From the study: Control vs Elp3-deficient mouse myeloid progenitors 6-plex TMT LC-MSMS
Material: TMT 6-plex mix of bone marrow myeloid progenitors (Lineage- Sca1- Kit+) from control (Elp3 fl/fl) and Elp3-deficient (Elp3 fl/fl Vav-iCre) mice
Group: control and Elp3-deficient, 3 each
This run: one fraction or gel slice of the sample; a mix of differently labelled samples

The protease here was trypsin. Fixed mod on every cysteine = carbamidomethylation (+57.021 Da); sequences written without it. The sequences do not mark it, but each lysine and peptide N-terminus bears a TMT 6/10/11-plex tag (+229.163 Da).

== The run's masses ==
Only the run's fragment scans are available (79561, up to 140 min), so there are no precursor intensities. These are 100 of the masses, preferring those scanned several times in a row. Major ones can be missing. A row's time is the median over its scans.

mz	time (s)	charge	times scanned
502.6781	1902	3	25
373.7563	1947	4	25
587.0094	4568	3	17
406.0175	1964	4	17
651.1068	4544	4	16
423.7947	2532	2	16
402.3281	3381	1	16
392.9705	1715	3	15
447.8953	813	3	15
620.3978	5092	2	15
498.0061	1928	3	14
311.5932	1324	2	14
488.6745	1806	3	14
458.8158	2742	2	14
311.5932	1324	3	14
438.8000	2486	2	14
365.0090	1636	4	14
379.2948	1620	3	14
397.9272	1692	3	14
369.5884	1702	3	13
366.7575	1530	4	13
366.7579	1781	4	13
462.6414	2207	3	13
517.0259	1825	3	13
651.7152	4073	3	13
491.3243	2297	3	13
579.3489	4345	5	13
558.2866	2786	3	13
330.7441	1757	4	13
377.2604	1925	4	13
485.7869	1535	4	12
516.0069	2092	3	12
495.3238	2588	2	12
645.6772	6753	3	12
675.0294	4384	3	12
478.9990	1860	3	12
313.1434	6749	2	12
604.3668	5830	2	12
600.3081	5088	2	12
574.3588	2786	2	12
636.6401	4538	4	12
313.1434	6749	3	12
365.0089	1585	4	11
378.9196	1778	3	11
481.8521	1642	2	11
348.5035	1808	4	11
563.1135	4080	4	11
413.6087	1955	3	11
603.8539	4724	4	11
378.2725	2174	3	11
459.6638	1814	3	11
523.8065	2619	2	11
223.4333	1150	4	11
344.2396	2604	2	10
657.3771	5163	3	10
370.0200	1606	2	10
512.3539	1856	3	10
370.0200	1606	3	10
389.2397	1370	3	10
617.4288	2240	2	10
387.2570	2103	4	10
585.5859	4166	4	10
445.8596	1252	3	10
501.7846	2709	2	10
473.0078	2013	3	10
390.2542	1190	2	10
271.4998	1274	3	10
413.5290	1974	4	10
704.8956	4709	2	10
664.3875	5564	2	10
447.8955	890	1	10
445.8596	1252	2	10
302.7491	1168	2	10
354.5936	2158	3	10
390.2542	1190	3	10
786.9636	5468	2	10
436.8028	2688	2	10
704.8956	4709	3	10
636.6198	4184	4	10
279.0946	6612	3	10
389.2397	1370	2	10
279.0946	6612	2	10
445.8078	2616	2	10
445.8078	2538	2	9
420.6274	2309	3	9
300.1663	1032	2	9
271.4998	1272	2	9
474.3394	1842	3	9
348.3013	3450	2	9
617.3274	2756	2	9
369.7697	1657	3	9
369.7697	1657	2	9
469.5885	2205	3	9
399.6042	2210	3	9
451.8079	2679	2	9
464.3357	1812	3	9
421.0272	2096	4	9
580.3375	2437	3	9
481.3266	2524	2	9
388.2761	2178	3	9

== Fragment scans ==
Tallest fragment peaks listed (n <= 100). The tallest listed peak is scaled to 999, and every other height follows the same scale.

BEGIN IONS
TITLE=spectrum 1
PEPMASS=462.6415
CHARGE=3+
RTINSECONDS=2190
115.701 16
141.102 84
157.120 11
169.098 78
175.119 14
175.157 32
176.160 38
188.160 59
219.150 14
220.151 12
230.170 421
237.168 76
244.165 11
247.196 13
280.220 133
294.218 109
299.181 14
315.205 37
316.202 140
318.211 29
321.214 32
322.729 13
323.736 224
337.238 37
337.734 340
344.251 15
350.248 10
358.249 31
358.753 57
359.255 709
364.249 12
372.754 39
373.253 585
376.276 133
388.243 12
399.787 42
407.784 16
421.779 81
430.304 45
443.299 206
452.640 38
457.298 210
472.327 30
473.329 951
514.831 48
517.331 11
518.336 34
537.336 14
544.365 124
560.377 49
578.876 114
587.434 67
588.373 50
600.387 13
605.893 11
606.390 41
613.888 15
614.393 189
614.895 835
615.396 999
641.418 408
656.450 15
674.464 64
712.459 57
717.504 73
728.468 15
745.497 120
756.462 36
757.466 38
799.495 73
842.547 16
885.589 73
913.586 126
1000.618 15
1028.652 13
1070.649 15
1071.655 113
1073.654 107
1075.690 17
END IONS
Fragment matches: 376.276 = y1 +K, 473.329 = y2 +P, 237.168 = y2++, 544.365 = y3 +A, 641.418 = y4 +P, 321.214 = y4++, 712.459 = y5 +A, 799.495 = y6 +S, 587.434 = b1 +K, 294.218 = b1++, 674.464 = b2 +S, 337.734 = b2++, 745.497 = b3 +A, 373.253 = b3++, 842.547 = b4 +P, 421.779 = b4++, 913.586 = b5 +A, 457.298 = b5++, 656.450 = b2-H2O, 728.468 = b3-NH3, 364.249 = b3-H2O++, 717.504 = a3, 885.589 = a5, 141.102 = int. AP-CO, 169.098 = int. AP, 230.170 = cleaved tag
Proposed peptide: KSAPAPK
Confidence in the match: high
Close rivals: none

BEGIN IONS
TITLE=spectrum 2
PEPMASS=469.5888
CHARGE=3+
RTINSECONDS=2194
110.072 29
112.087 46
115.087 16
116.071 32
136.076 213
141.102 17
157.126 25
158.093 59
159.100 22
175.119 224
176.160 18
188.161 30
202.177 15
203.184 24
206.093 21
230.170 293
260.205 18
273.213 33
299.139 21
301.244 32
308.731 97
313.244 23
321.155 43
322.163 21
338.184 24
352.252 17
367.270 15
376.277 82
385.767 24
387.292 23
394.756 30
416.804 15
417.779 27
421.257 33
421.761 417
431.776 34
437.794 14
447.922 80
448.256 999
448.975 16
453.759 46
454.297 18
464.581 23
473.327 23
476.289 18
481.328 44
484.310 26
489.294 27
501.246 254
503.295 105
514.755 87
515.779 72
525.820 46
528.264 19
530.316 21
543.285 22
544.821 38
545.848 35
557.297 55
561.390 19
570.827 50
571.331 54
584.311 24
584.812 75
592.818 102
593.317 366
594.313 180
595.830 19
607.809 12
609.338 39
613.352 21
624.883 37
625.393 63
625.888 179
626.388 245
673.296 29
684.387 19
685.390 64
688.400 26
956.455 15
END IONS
Fragment matches: 175.119 = y1 +R, 338.184 = y2 +Y, 501.246 = y3 +Y, 673.296 = y5 +GD, 515.779 = y6++ +K, 453.759 = b4++, 158.093 = y1-NH3, 321.155 = y2-NH3, 607.809 = b6-H2O++, 448.256 = parent-CH4SO+++, 112.087 = imm. R-NH3, 136.076 = imm. Y, 230.170 = cleaved tag
Proposed peptide: M(ox)KGDYYR
Confidence in the match: high
Close rivals: none

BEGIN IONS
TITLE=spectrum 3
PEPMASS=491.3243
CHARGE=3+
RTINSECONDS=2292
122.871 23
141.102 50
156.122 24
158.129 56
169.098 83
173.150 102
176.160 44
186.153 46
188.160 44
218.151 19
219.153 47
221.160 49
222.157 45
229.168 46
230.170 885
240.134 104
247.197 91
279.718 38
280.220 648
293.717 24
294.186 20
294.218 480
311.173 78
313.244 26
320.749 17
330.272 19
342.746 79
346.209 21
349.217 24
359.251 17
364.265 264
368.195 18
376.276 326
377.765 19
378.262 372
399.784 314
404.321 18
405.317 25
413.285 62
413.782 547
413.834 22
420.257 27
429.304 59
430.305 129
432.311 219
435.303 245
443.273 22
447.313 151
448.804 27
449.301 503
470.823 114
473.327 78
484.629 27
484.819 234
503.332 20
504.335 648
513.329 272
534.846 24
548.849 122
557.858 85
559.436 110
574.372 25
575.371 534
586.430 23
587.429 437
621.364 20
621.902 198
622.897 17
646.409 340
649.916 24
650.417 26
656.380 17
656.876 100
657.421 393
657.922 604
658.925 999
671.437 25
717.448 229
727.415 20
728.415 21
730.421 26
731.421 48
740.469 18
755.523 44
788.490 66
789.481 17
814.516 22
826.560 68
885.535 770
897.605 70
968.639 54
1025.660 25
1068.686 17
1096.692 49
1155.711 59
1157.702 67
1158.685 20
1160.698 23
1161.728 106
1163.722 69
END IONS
Fragment matches: 376.276 = y1 +K, 447.313 = y2 +A, 504.335 = y3 +G, 575.371 = y4 +A, 646.409 = y5 +A, 717.448 = y6 +A, 788.490 = y7 +A, 885.535 = y8 +P, 443.273 = y8++, 587.429 = b1 +K, 294.218 = b1++, 342.746 = b2++ +P, 755.523 = b3 +A, 378.262 = b3++, 826.560 = b4 +A, 413.782 = b4++, 897.605 = b5 +A, 449.301 = b5++, 968.639 = b6 +A, 484.819 = b6++, 1025.660 = b7 +G, 513.329 = b7++, 1096.692 = b8 +A, 548.849 = b8++, 359.251 = y1-NH3, 429.304 = y2-H2O, 559.436 = a1, 141.102 = int. PA-CO, 169.098 = int. PA, 240.134 = int. PAA, 311.173 = int. PAAA, 230.170 = cleaved tag
Proposed peptide: KPAAAAGAK
Confidence in the match: high
Close rivals: none

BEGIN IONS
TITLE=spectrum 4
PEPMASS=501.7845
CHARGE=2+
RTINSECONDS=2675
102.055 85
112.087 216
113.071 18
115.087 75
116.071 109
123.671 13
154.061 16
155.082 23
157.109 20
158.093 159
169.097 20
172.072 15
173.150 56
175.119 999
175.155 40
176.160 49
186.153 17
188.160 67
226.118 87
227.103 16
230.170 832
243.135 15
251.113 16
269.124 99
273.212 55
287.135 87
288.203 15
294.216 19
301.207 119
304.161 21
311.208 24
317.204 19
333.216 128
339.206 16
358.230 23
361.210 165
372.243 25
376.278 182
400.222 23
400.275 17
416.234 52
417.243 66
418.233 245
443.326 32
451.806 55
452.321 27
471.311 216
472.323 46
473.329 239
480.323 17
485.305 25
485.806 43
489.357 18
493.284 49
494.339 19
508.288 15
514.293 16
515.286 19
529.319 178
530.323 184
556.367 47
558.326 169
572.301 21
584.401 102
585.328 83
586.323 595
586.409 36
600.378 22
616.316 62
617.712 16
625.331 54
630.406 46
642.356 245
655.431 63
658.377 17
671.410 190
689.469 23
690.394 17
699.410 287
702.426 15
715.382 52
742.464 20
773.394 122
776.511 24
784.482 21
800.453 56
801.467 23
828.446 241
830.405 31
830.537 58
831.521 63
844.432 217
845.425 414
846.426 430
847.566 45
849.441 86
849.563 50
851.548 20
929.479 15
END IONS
Fragment matches: 175.119 = y1 +R, 304.161 = y2 +E, 417.243 = y3 +I, 585.328 = y5 +PA, 642.356 = y6 +G, 361.210 = b1 +M, 418.233 = b2 +G, 515.286 = b3 +P, 586.323 = b4 +A, 699.410 = b5 +I, 828.446 = b6 +E, 157.109 = y1-H2O, 158.093 = y1-NH3, 287.135 = y2-NH3, 625.331 = y6-NH3, 400.222 = b2-H2O, 333.216 = a1, 558.326 = a4, 671.410 = a5, 800.453 = a6, 226.118 = int. GPA, 102.055 = imm. E, 112.087 = imm. R-NH3, 230.170 = cleaved tag
Proposed peptide: MGPAIER
Confidence in the match: fairly high
Close rivals: none

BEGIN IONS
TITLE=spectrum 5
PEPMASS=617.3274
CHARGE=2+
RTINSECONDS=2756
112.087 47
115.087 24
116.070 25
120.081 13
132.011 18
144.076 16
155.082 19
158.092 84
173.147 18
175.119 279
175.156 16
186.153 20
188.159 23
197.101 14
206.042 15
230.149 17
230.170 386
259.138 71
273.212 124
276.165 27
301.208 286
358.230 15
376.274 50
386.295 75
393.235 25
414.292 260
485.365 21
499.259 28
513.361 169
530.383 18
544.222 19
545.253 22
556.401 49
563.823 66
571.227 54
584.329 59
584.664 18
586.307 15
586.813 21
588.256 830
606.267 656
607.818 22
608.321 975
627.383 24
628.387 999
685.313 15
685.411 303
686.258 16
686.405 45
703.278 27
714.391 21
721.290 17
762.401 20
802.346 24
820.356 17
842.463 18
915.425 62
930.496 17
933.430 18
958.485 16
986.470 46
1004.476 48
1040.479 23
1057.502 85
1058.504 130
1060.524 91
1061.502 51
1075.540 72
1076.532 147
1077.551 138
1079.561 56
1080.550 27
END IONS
Fragment matches: 175.119 = y1 +R, 276.165 = y2 +T, 606.267 = y5 +GP(ox)C, 721.290 = y6 +D, 820.356 = y7 +V, 301.208 = b1 +A, 414.292 = b2 +L, 513.361 = b3 +V, 628.387 = b4 +D, 685.411 = b5 +G, 958.485 = b7 +P(ox)C, 158.092 = y1-NH3, 259.138 = y2-NH3, 588.256 = y5-H2O, 703.278 = y6-H2O, 802.346 = y7-H2O, 915.425 = y8-H2O, 273.212 = a1, 386.295 = a2, 485.365 = a3, 930.496 = a7, 608.321 = parent-H2O++, 112.087 = imm. R-NH3, 230.170 = cleaved tag
Proposed peptide: ALVDGP(ox)CTR
Confidence in the match: fairly high
Close rivals: none

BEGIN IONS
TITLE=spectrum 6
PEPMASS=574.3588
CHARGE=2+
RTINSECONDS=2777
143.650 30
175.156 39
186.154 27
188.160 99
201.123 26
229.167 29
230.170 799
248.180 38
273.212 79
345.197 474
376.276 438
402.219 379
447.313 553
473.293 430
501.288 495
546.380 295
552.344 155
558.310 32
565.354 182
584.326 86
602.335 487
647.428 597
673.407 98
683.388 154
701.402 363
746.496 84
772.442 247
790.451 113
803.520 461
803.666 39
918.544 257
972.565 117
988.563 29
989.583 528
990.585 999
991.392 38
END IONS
Fragment matches: 376.276 = y1 +K, 447.313 = y2 +A, 546.380 = y3 +V, 647.428 = y4 +T, 746.496 = y5 +V, 803.520 = y6 +G, 345.197 = b1 +D, 402.219 = b2 +G, 501.288 = b3 +V, 602.335 = b4 +T, 701.402 = b5 +V, 772.442 = b6 +A, 584.326 = b4-H2O, 683.388 = b5-H2O, 473.293 = a3, 673.407 = a5, 565.354 = parent-H2O++, 201.123 = int. VT, 230.170 = cleaved tag
Proposed peptide: DGVTVAK
Confidence in the match: high
Close rivals: none

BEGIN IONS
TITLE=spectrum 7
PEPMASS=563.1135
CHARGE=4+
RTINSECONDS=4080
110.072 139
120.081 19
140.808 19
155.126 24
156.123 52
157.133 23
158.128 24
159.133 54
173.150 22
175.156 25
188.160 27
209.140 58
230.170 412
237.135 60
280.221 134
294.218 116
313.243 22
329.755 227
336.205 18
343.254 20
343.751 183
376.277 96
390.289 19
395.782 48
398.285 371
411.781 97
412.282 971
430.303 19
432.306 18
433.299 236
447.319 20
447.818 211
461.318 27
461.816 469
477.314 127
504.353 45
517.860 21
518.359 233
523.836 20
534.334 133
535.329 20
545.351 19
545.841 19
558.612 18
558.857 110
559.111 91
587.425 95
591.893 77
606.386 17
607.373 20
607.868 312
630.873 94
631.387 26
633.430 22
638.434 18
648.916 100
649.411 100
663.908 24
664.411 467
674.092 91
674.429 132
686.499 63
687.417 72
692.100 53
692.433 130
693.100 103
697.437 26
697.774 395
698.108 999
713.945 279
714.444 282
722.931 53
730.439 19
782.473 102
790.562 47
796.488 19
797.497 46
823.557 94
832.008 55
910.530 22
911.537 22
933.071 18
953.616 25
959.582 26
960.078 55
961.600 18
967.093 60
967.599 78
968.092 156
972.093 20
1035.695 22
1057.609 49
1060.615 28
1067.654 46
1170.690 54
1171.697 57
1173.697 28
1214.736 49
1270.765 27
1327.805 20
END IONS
Fragment matches: 376.277 = y1 +K, 433.299 = y2 +G, 790.562 = y3 +K, 395.782 = y3++, 953.616 = y4 +Y, 477.314 = y4++, 1067.654 = y5 +N, 534.334 = y5++, 1214.736 = y6 +F, 607.868 = y6++, 1327.805 = y7 +I, 664.411 = y7++, 713.945 = y8++ +V, 782.473 = y9++ +H, 832.008 = y10++ +V, 587.425 = b1 +K, 294.218 = b1++, 686.499 = b2 +V, 343.751 = b2++, 823.557 = b3 +H, 412.282 = b3++, 461.816 = b4++ +V, 518.359 = b5++ +I, 591.893 = b6++ +F, 648.916 = b7++ +N, 730.439 = b8++ +Y, 606.386 = b9+++ +K, 558.612 = parent-H2O++++, 558.857 = parent-NH3++++, 209.140 = int. VH-CO, 237.135 = int. VH, 336.205 = int. VHV, 110.072 = imm. H, 120.081 = imm. F, 230.170 = cleaved tag, 559.111 = parent-NH3++++ M+1, 649.411 = b7++ M+1, 714.444 = y8++ M+1
Proposed peptide: KVHVIFNYKGK
Confidence in the match: high
Close rivals: none

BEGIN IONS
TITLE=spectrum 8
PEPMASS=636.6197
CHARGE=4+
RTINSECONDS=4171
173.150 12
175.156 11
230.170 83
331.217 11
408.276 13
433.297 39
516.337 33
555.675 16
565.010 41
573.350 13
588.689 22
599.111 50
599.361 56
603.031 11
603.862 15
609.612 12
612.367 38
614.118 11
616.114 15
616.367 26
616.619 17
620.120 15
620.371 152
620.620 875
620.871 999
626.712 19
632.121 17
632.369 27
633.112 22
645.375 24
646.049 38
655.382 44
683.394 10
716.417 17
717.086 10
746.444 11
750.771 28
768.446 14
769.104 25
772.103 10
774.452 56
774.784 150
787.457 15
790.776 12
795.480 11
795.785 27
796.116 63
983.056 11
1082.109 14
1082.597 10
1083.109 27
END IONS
Fragment matches: 433.297 = y2 +GK, 331.217 = b1 +T, 573.350 = b3 +IE, 603.862 = b6++ +KFE, 565.010 = b8+++ +KE, 588.689 = b9+++ +A, 612.367 = b10+++ +A, 655.382 = b11+++ +E, 516.337 = y3-CH4SO, 645.375 = y4-CH4SO, 716.417 = y5-CH4SO, 787.457 = y6-CH4SO, 620.620 = parent-CH4SO++++, 632.121 = parent-H2O++++, 632.369 = parent-NH3++++, 230.170 = cleaved tag, 620.871 = parent-CH4SO++++ M+1
Proposed peptide: TIEKFEKEAAEM(ox)GK
Confidence in the match: fairly high
Close rivals: none

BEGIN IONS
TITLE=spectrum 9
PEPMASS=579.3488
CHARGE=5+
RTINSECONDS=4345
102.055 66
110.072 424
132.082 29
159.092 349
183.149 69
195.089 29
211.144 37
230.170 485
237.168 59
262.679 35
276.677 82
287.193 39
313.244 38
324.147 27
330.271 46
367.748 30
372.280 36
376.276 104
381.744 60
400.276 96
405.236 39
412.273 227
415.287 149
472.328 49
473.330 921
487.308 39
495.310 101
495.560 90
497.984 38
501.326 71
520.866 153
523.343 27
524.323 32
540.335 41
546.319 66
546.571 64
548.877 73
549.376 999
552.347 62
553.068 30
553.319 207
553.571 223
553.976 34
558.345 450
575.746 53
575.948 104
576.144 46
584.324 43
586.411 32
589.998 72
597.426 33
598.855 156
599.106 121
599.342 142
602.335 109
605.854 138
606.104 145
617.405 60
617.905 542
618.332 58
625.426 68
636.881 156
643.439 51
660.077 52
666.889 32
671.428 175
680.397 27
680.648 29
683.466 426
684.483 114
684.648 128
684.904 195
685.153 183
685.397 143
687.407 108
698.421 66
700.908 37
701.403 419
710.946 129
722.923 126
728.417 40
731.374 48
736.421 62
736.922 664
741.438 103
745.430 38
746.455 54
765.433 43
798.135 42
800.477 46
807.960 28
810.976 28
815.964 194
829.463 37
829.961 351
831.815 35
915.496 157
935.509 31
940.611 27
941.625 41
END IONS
Fragment matches: 376.276 = y1 +K, 473.330 = y2 +P, 237.168 = y2++, 586.411 = y3 +L, 683.466 = y4 +P, 520.866 = y5++ +K, 549.376 = y6++ +G, 617.905 = y7++ +H, 412.273 = y7+++, 710.946 = y8++ +W, 497.984 = y9+++ +A, 660.077 = y11+++ +KE, 698.421 = y12+++ +D, 741.438 = y13+++ +E, 798.135 = y15+++ +GI, 831.815 = y16+++ +T, 287.193 = b1 +G, 400.276 = b2 +I, 501.326 = b3 +T, 558.345 = b4 +G, 671.428 = b5 +I, 800.477 = b6 +E, 915.496 = b7 +D, 636.881 = b8++ +K, 701.403 = b9++ +E, 736.922 = b10++ +A, 829.961 = b11++ +W, 618.332 = b13+++ +HG, 540.335 = b4-H2O, 728.417 = b10-NH3++, 372.280 = a2, 575.746 = parent-H2O^5, 575.948 = parent-NH3^5, 183.149 = int. PL-CO, 195.089 = int. HG, 211.144 = int. PL, 324.147 = int. WH, 415.287 = int. GK, 487.308 = int. KE, 552.347 = int. HGK, 584.324 = int. EDK-H2O, 602.335 = int. EDK, 625.426 = int. GKPL, 731.374 = int. EDKE, 102.055 = imm. E, 110.072 = imm. H, 159.092 = imm. W, 230.170 = cleaved tag, 576.144 = parent-NH3^5 M+1
Proposed peptide: GITGIEDKEAWHGKPLPK
Confidence in the match: high
Close rivals: none

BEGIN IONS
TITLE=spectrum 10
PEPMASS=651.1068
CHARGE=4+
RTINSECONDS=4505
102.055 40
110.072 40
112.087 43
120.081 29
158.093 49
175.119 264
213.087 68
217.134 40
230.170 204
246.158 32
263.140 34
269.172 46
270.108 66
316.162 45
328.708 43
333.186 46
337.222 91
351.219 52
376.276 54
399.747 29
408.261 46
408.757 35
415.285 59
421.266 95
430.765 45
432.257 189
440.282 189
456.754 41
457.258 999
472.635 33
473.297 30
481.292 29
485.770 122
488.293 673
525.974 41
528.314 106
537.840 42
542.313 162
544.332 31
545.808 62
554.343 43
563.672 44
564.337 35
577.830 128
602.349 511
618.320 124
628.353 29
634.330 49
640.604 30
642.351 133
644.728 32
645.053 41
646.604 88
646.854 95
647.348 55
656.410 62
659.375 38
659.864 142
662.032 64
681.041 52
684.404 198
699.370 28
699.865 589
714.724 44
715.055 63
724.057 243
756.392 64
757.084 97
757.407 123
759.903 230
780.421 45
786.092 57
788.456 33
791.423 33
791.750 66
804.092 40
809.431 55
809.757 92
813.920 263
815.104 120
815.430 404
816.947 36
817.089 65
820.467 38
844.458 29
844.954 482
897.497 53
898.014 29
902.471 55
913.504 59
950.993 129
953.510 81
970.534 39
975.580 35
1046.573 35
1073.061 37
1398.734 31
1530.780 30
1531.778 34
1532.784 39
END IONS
Fragment matches: 175.119 = y1 +R, 246.158 = y2 +A, 333.186 = y3 +S, 432.257 = y4 +V, 618.320 = y6 +GE, 975.580 = y7 +K, 488.293 = y7++, 545.808 = y8++ +D, 602.349 = y9++ +I, 659.864 = y10++ +D, 759.903 = y12++ +AE, 844.954 = y14++ +GL, 902.471 = y15++ +D, 950.993 = y16++ +P, 634.330 = y16+++, 1073.061 = y18++ +PF, 351.219 = b4++, 399.747 = b5++ +P, 913.504 = b6 +D, 457.258 = b6++, 970.534 = b7 +G, 485.770 = b7++, 542.313 = b8++ +L, 577.830 = b9++ +A, 642.351 = b10++ +E, 1398.734 = b11 +D, 699.865 = b11++, 813.920 = b13++ +ID, 662.032 = b14+++ +K, 681.041 = b15+++ +G, 724.057 = b16+++ +E, 757.084 = b17+++ +V, 786.092 = b18+++ +S, 158.093 = y1-NH3, 316.162 = y3-NH3, 440.282 = b2-NH3, 269.172 = b3-NH3++, 684.404 = b4-NH3, 953.510 = b7-NH3, 646.604 = parent-H2O++++, 646.854 = parent-NH3++++, 213.087 = int. PD, 270.108 = int. PDG, 415.285 = int. KG, 544.332 = int. KGE, 102.055 = imm. E, 112.087 = imm. R-NH3, 120.081 = imm. F, 230.170 = cleaved tag
Proposed peptide: ARPFPDGLAEDIDKGEVSAR
Confidence in the match: high
Close rivals: none

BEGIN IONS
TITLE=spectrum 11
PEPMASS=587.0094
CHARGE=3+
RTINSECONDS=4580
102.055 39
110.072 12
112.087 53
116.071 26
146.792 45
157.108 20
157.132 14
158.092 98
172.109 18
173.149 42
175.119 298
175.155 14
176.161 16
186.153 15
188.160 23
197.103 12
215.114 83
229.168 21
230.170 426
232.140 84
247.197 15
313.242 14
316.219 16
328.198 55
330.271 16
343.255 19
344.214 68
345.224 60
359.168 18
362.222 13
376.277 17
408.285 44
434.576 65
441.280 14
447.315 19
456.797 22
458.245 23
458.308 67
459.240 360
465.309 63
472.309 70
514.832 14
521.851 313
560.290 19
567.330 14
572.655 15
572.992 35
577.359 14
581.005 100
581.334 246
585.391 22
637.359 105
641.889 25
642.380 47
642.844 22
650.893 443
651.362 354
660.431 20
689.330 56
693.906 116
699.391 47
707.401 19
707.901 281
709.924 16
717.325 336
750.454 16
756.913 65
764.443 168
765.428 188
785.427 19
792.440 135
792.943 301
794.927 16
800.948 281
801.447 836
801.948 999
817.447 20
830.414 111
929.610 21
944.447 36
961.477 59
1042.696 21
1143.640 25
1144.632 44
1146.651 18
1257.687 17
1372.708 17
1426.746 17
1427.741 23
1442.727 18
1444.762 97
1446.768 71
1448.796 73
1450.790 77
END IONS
Fragment matches: 175.119 = y1 +R, 232.140 = y2 +G, 345.224 = y3 +L, 458.308 = y4 +L, 408.285 = y5++ +K, 929.610 = y6 +N, 465.309 = y6++, 1042.696 = y7 +L, 521.851 = y7++, 650.893 = y9++ +EE, 344.214 = b1 +N, 459.240 = b2 +D, 717.325 = b4 +EE, 830.414 = b5 +L, 944.447 = b6 +N, 651.362 = b7++ +K, 707.901 = b8++ +L, 764.443 = b9++ +L, 157.108 = y1-H2O, 158.092 = y1-NH3, 215.114 = y2-NH3, 328.198 = y3-NH3, 441.280 = y4-NH3, 456.797 = y6-NH3++, 641.889 = y9-H2O++, 642.380 = y9-NH3++, 642.844 = b7-NH3++, 699.391 = b8-NH3++, 316.219 = a1, 560.290 = a3, 689.330 = a4, 581.005 = parent-H2O+++, 581.334 = parent-NH3+++, 472.309 = int. NK, 585.391 = int. LNK, 102.055 = imm. E, 112.087 = imm. R-NH3, 230.170 = cleaved tag
Proposed peptide: NDEELNKLLGR
Confidence in the match: high
Close rivals: none

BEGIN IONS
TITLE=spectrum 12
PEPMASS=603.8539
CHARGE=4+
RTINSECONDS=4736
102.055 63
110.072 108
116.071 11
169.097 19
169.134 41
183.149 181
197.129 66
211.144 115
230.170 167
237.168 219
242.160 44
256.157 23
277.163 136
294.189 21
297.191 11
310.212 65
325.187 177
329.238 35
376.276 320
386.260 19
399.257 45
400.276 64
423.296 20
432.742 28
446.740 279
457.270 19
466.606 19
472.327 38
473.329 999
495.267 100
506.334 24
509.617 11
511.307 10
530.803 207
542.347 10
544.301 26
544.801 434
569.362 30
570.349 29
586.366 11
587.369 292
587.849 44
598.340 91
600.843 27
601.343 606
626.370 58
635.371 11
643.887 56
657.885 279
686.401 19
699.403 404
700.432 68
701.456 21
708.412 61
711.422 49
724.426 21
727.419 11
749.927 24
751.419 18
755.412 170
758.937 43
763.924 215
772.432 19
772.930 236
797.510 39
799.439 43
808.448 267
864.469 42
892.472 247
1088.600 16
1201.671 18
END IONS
Fragment matches: 376.276 = y1 +K, 473.329 = y2 +P, 237.168 = y2++, 587.369 = y3 +N, 294.189 = y3++, 797.510 = y5 +PL, 399.257 = y5++, 329.238 = b1 +V, 400.276 = b2 +A, 626.370 = b4 +PE, 755.412 = b5 +E, 892.472 = b6 +H, 446.740 = b6++, 495.267 = b7++ +P, 1088.600 = b8 +V, 544.801 = b8++, 1201.671 = b9 +L, 601.343 = b9++, 657.885 = b10++ +L, 708.412 = b11++ +T, 772.930 = b12++ +E, 808.448 = b13++ +A, 569.362 = y3-H2O, 570.349 = y3-NH3, 699.403 = b11-H2O++, 763.924 = b12-H2O++, 799.439 = b13-H2O++, 727.419 = a5, 169.097 = int. AP, 169.134 = int. PV-CO, 183.149 = int. PL-CO, 197.129 = int. PV, 211.144 = int. PL, 310.212 = int. PVL, 325.187 = int. PLN, 423.296 = int. PVLL, 102.055 = imm. E, 110.072 = imm. H, 230.170 = cleaved tag
Proposed peptide: VAPEEHPVLLTEAPLNPK
Confidence in the match: high
Close rivals: none

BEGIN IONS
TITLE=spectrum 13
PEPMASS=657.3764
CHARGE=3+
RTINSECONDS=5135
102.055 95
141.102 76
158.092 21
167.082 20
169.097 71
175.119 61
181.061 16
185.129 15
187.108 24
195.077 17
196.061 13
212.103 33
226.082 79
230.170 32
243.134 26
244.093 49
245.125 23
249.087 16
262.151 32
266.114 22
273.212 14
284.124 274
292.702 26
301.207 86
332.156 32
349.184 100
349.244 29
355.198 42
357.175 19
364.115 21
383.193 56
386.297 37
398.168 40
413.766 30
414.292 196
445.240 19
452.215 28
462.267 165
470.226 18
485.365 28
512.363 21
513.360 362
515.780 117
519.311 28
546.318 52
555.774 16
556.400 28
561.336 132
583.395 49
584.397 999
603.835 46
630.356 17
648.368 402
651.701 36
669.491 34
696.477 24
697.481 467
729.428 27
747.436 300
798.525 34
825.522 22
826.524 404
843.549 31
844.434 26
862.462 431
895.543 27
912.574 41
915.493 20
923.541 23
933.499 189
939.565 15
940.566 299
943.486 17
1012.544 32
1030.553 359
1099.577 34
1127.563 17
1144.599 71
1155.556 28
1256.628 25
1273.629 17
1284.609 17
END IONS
Fragment matches: 175.119 = y1 +R, 262.151 = y2 +S, 349.184 = y3 +S, 462.267 = y4 +I, 561.336 = y5 +V, 648.368 = y6 +S, 747.436 = y7 +V, 862.462 = y8 +D, 933.499 = y9 +A, 1030.553 = y10 +P, 515.780 = y10++, 1144.599 = y11 +N, 1273.629 = y12 +E, 301.207 = b1 +A, 414.292 = b2 +I, 513.360 = b3 +V, 584.397 = b4 +A, 697.481 = b5 +I, 826.524 = b6 +E, 940.566 = b7 +N, 158.092 = y1-NH3, 245.125 = y2-NH3, 332.156 = y3-NH3, 445.240 = y4-NH3, 630.356 = y6-H2O, 729.428 = y7-H2O, 915.493 = y9-H2O, 1012.544 = y10-H2O, 1127.563 = y11-NH3, 923.541 = b7-NH3, 273.212 = a1, 386.297 = a2, 485.365 = a3, 556.400 = a4, 669.491 = a5, 798.525 = a6, 912.574 = a7, 651.701 = parent-NH3+++, 141.102 = int. PA-CO, 169.097 = int. PA, 185.129 = int. AI, 187.108 = int. VS, 212.103 = int. NP, 226.082 = int. EN-H2O, 243.134 = int. IE, 244.093 = int. EN, 284.124 = int. PAD, 357.175 = int. IEN, 383.193 = int. PADV, 398.168 = int. NPAD, 470.226 = int. PADVS, 102.055 = imm. E, 230.170 = cleaved tag
Proposed peptide: AIVAIENPADVSVISSR
Confidence in the match: high
Close rivals: none

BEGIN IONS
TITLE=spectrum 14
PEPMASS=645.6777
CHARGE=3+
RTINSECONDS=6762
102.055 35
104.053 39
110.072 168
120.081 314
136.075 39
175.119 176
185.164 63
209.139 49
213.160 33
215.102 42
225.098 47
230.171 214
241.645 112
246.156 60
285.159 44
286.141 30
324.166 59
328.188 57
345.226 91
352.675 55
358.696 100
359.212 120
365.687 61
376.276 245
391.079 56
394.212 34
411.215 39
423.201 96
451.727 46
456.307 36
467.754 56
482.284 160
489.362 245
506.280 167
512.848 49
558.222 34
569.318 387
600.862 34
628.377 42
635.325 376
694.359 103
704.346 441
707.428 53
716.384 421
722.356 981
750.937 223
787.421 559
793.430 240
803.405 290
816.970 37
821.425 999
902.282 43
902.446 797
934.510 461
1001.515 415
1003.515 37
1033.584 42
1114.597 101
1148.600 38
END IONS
Fragment matches: 175.119 = y1 +R, 246.156 = y2 +A, 345.226 = y3 +V, 482.284 = y4 +H, 241.645 = y4++, 569.318 = y5 +S, 285.159 = y5++, 716.384 = y6 +F, 358.696 = y6++, 787.421 = y7 +A, 394.212 = y7++, 902.446 = y8 +D, 451.727 = y8++, 1001.515 = y9 +V, 1114.597 = y10 +L, 359.212 = b1 +E, 506.280 = b2 +F, 635.325 = b3 +E, 722.356 = b4 +S, 821.425 = b5 +V, 934.510 = b6 +L, 1033.584 = b7 +V, 1148.600 = b8 +D, 704.346 = b4-H2O, 803.405 = b5-H2O, 694.359 = a4, 793.430 = a5, 185.164 = int. VL-CO, 213.160 = int. VL, 215.102 = int. VD, 225.098 = int. SH, 286.141 = int. VDA, 324.166 = int. SHV, 328.188 = int. LVD, 102.055 = imm. E, 110.072 = imm. H, 120.081 = imm. F, 230.171 = cleaved tag
Proposed peptide: EFESVLVDAFSHVAR
Confidence in the match: high
Close rivals: none

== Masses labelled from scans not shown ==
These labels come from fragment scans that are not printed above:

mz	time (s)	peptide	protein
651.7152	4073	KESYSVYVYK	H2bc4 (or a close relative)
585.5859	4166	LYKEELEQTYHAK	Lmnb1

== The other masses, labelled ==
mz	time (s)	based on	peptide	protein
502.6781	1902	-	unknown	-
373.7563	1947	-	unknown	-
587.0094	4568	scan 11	NDEELNKLLGR	Hist1h2af (or a close relative)
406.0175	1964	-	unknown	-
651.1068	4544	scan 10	ARPFPDGLAEDIDKGEVSAR	Eef2
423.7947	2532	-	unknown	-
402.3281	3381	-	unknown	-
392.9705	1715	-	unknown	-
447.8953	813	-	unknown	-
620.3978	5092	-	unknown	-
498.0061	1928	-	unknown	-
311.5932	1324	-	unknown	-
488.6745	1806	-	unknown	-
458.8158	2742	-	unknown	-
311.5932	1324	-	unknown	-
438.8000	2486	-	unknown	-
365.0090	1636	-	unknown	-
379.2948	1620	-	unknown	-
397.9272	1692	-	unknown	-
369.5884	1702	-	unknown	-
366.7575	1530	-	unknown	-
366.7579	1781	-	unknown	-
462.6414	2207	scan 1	KSAPAPK	H2bc4 (or a close relative)
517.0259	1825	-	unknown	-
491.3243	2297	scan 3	KPAAAAGAK	H1-3 (or a close relative)
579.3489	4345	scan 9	GITGIEDKEAWHGKPLPK	Tkt
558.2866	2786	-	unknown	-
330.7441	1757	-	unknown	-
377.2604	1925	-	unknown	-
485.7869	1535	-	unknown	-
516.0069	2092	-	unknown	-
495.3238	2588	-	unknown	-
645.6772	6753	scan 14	EFESVLVDAFSHVAR	Rprd1b
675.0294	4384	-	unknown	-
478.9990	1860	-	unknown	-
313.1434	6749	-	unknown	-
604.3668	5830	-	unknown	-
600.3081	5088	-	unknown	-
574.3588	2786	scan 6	DGVTVAK	Hspd1
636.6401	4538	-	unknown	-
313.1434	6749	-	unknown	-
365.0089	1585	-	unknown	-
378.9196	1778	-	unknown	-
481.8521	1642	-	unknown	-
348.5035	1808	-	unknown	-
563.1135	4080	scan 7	KVHVIFNYKGK	Calr
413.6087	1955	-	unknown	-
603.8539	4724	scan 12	VAPEEHPVLLTEAPLNPK	Actg1 (or a close relative)
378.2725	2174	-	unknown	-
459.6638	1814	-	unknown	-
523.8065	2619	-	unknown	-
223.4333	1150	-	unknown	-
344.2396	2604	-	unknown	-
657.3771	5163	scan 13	AIVAIENPADVSVISSR	Rpsa
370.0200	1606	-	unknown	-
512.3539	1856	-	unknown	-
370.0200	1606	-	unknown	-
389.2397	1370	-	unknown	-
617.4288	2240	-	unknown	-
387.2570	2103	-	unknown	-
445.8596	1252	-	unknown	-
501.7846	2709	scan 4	MGPAIER	Hnrnpm (or a close relative)
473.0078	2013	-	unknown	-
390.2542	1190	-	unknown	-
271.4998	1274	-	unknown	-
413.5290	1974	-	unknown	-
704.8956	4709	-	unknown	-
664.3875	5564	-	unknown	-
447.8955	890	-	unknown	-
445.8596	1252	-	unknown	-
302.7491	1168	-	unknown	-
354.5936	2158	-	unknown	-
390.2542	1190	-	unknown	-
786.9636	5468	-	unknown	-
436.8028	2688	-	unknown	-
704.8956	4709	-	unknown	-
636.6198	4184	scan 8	TIEKFEKEAAEM(ox)GK	Eef1a1 (or a close relative)
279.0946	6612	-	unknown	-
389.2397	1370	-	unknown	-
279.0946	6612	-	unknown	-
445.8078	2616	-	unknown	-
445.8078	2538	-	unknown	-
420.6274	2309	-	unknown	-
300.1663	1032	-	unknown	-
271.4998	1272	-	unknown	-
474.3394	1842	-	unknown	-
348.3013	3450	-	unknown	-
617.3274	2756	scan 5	ALVDGP(ox)CTR	Rpl14
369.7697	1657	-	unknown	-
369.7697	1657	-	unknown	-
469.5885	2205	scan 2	M(ox)KGDYYR	Ywhaz (or a close relative)
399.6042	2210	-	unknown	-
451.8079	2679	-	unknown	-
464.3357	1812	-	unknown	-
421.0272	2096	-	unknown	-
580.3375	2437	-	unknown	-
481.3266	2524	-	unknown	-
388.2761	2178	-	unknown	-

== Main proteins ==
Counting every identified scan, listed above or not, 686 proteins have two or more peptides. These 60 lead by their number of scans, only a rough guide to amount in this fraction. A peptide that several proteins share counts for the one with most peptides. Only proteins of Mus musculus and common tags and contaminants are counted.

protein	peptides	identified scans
Actin, cytoplasmic 2 (Actg1, P63260) (or a close relative)	24	242
Histone H2B type 1-C/E/G (H2bc4, Q6ZWY9) (or a close relative)	13	204
Histone H4 (H4c1, P62806)	14	162
Heat shock cognate 71 kDa protein (Hspa8, P63017)	18	90
Heat shock protein HSP 90-alpha (Hsp90aa1, P07901)	17	86
Heterogeneous nuclear ribonucleoprotein A1 (Hnrnpa1, P49312)	10	86
Histone H2A type 1-F (Hist1h2af, Q8CGP5)	11	81
Myeloperoxidase (Mpo, P11247)	19	76
Calreticulin (Calr, P14211)	9	68
Histone H3.1 (H3c1, P68433) (or a close relative)	16	67
Histone H1.2 (H1-2, P15864)	18	63
Elongation factor 1-alpha 1 (Eef1a1, P10126)	15	49
Small ribosomal subunit protein eS4 (Rps4x, P62702)	14	49
Myosin-9 (Myh9, Q8VDD5)	22	47
Elongation factor 2 (Eef2, P58252)	11	47
Calnexin (Canx, P35564)	9	46
Tubulin alpha-1A chain (Tuba1a, P68369) (or a close relative)	9	45
Heat shock protein HSP 90-beta (Hsp90ab1, P11499)	8	45
High mobility group protein B1 (Hmgb1, P63158)	9	44
Tubulin beta-4B chain (Tubb4b, P68372)	9	42
Endoplasmic reticulum chaperone BiP (Hspa5, P20029)	13	41
Talin-1 (Tln1, P26039)	19	40
Transketolase (Tkt, P40142)	10	40
Protein disulfide-isomerase (P4hb, P09103)	14	39
Myosin-4 (Myh4, Q5SX39)	21	38
Peptidyl-prolyl cis-trans isomerase A (Ppia, P17742)	8	37
Nucleolin (Ncl, P09405)	15	35
14-3-3 protein zeta/delta (Ywhaz, P63101)	9	35
Glyceraldehyde-3-phosphate dehydrogenase (Gapdh, P16858)	13	34
Transitional endoplasmic reticulum ATPase (Vcp, Q01853)	11	34
Filamin-A (Flna, Q8BTM8)	14	33
Lamin-B1 (Lmnb1, P14733)	10	33
Vimentin (Vim, P20152)	11	31
Protein SET (Set, Q9EQU5)	4	31
Heterogeneous nuclear ribonucleoprotein U (Hnrnpu, Q8VEK3)	11	29
Pyruvate kinase PKM (Pkm, P52480)	6	29
60 kDa heat shock protein, mitochondrial (Hspd1, P63038)	9	28
Protein disulfide-isomerase A4 (Pdia4, P08003)	10	27
ATP synthase F(1) complex catalytic subunit beta, mitochondrial (Atp5f1b, P56480)	7	27
Polyadenylate-binding protein 1 (Pabpc1, P29341)	10	26
High mobility group protein B2 (Hmgb2, P30681)	8	26
Heterogeneous nuclear ribonucleoprotein M (Hnrnpm, Q9D0E1)	11	25
Plectin (Plec, Q9QXS1)	15	24
T-complex protein 1 subunit theta (Cct8, P42932)	12	24
Cofilin-1 (Cfl1, P18760)	10	24
Large ribosomal subunit protein uL18 (Rpl5, P47962)	8	24
Histone H1.3 (H1-3, P43277)	5	24
Tropomyosin alpha-1 chain (Tpm1, P58771)	8	23
Malate dehydrogenase, mitochondrial (Mdh2, P08249)	5	23
Moesin (Msn, P26041)	8	22
Histone H1.5 (H1-5, P43276)	7	22
Small ribosomal subunit protein uS2 (Rpsa, P14206)	4	22
Heterogeneous nuclear ribonucleoprotein A/B (Hnrnpab, Q99020)	10	21
Nucleolar RNA helicase 2 (Ddx21, Q9JIK5)	8	21
Heterogeneous nuclear ribonucleoprotein D0 (Hnrnpd, Q60668)	7	21
Serine/arginine-rich splicing factor 1 (Srsf1, Q6PDM2)	5	21
Stress-70 protein, mitochondrial (Hspa9, P38647)	8	20
Eukaryotic initiation factor 4A-I (Eif4a1, P60843)	7	20
Acyl-CoA-binding protein (Dbi, P31786)	6	20
Large ribosomal subunit protein eL14 (Rpl14, Q9CR57)	4	20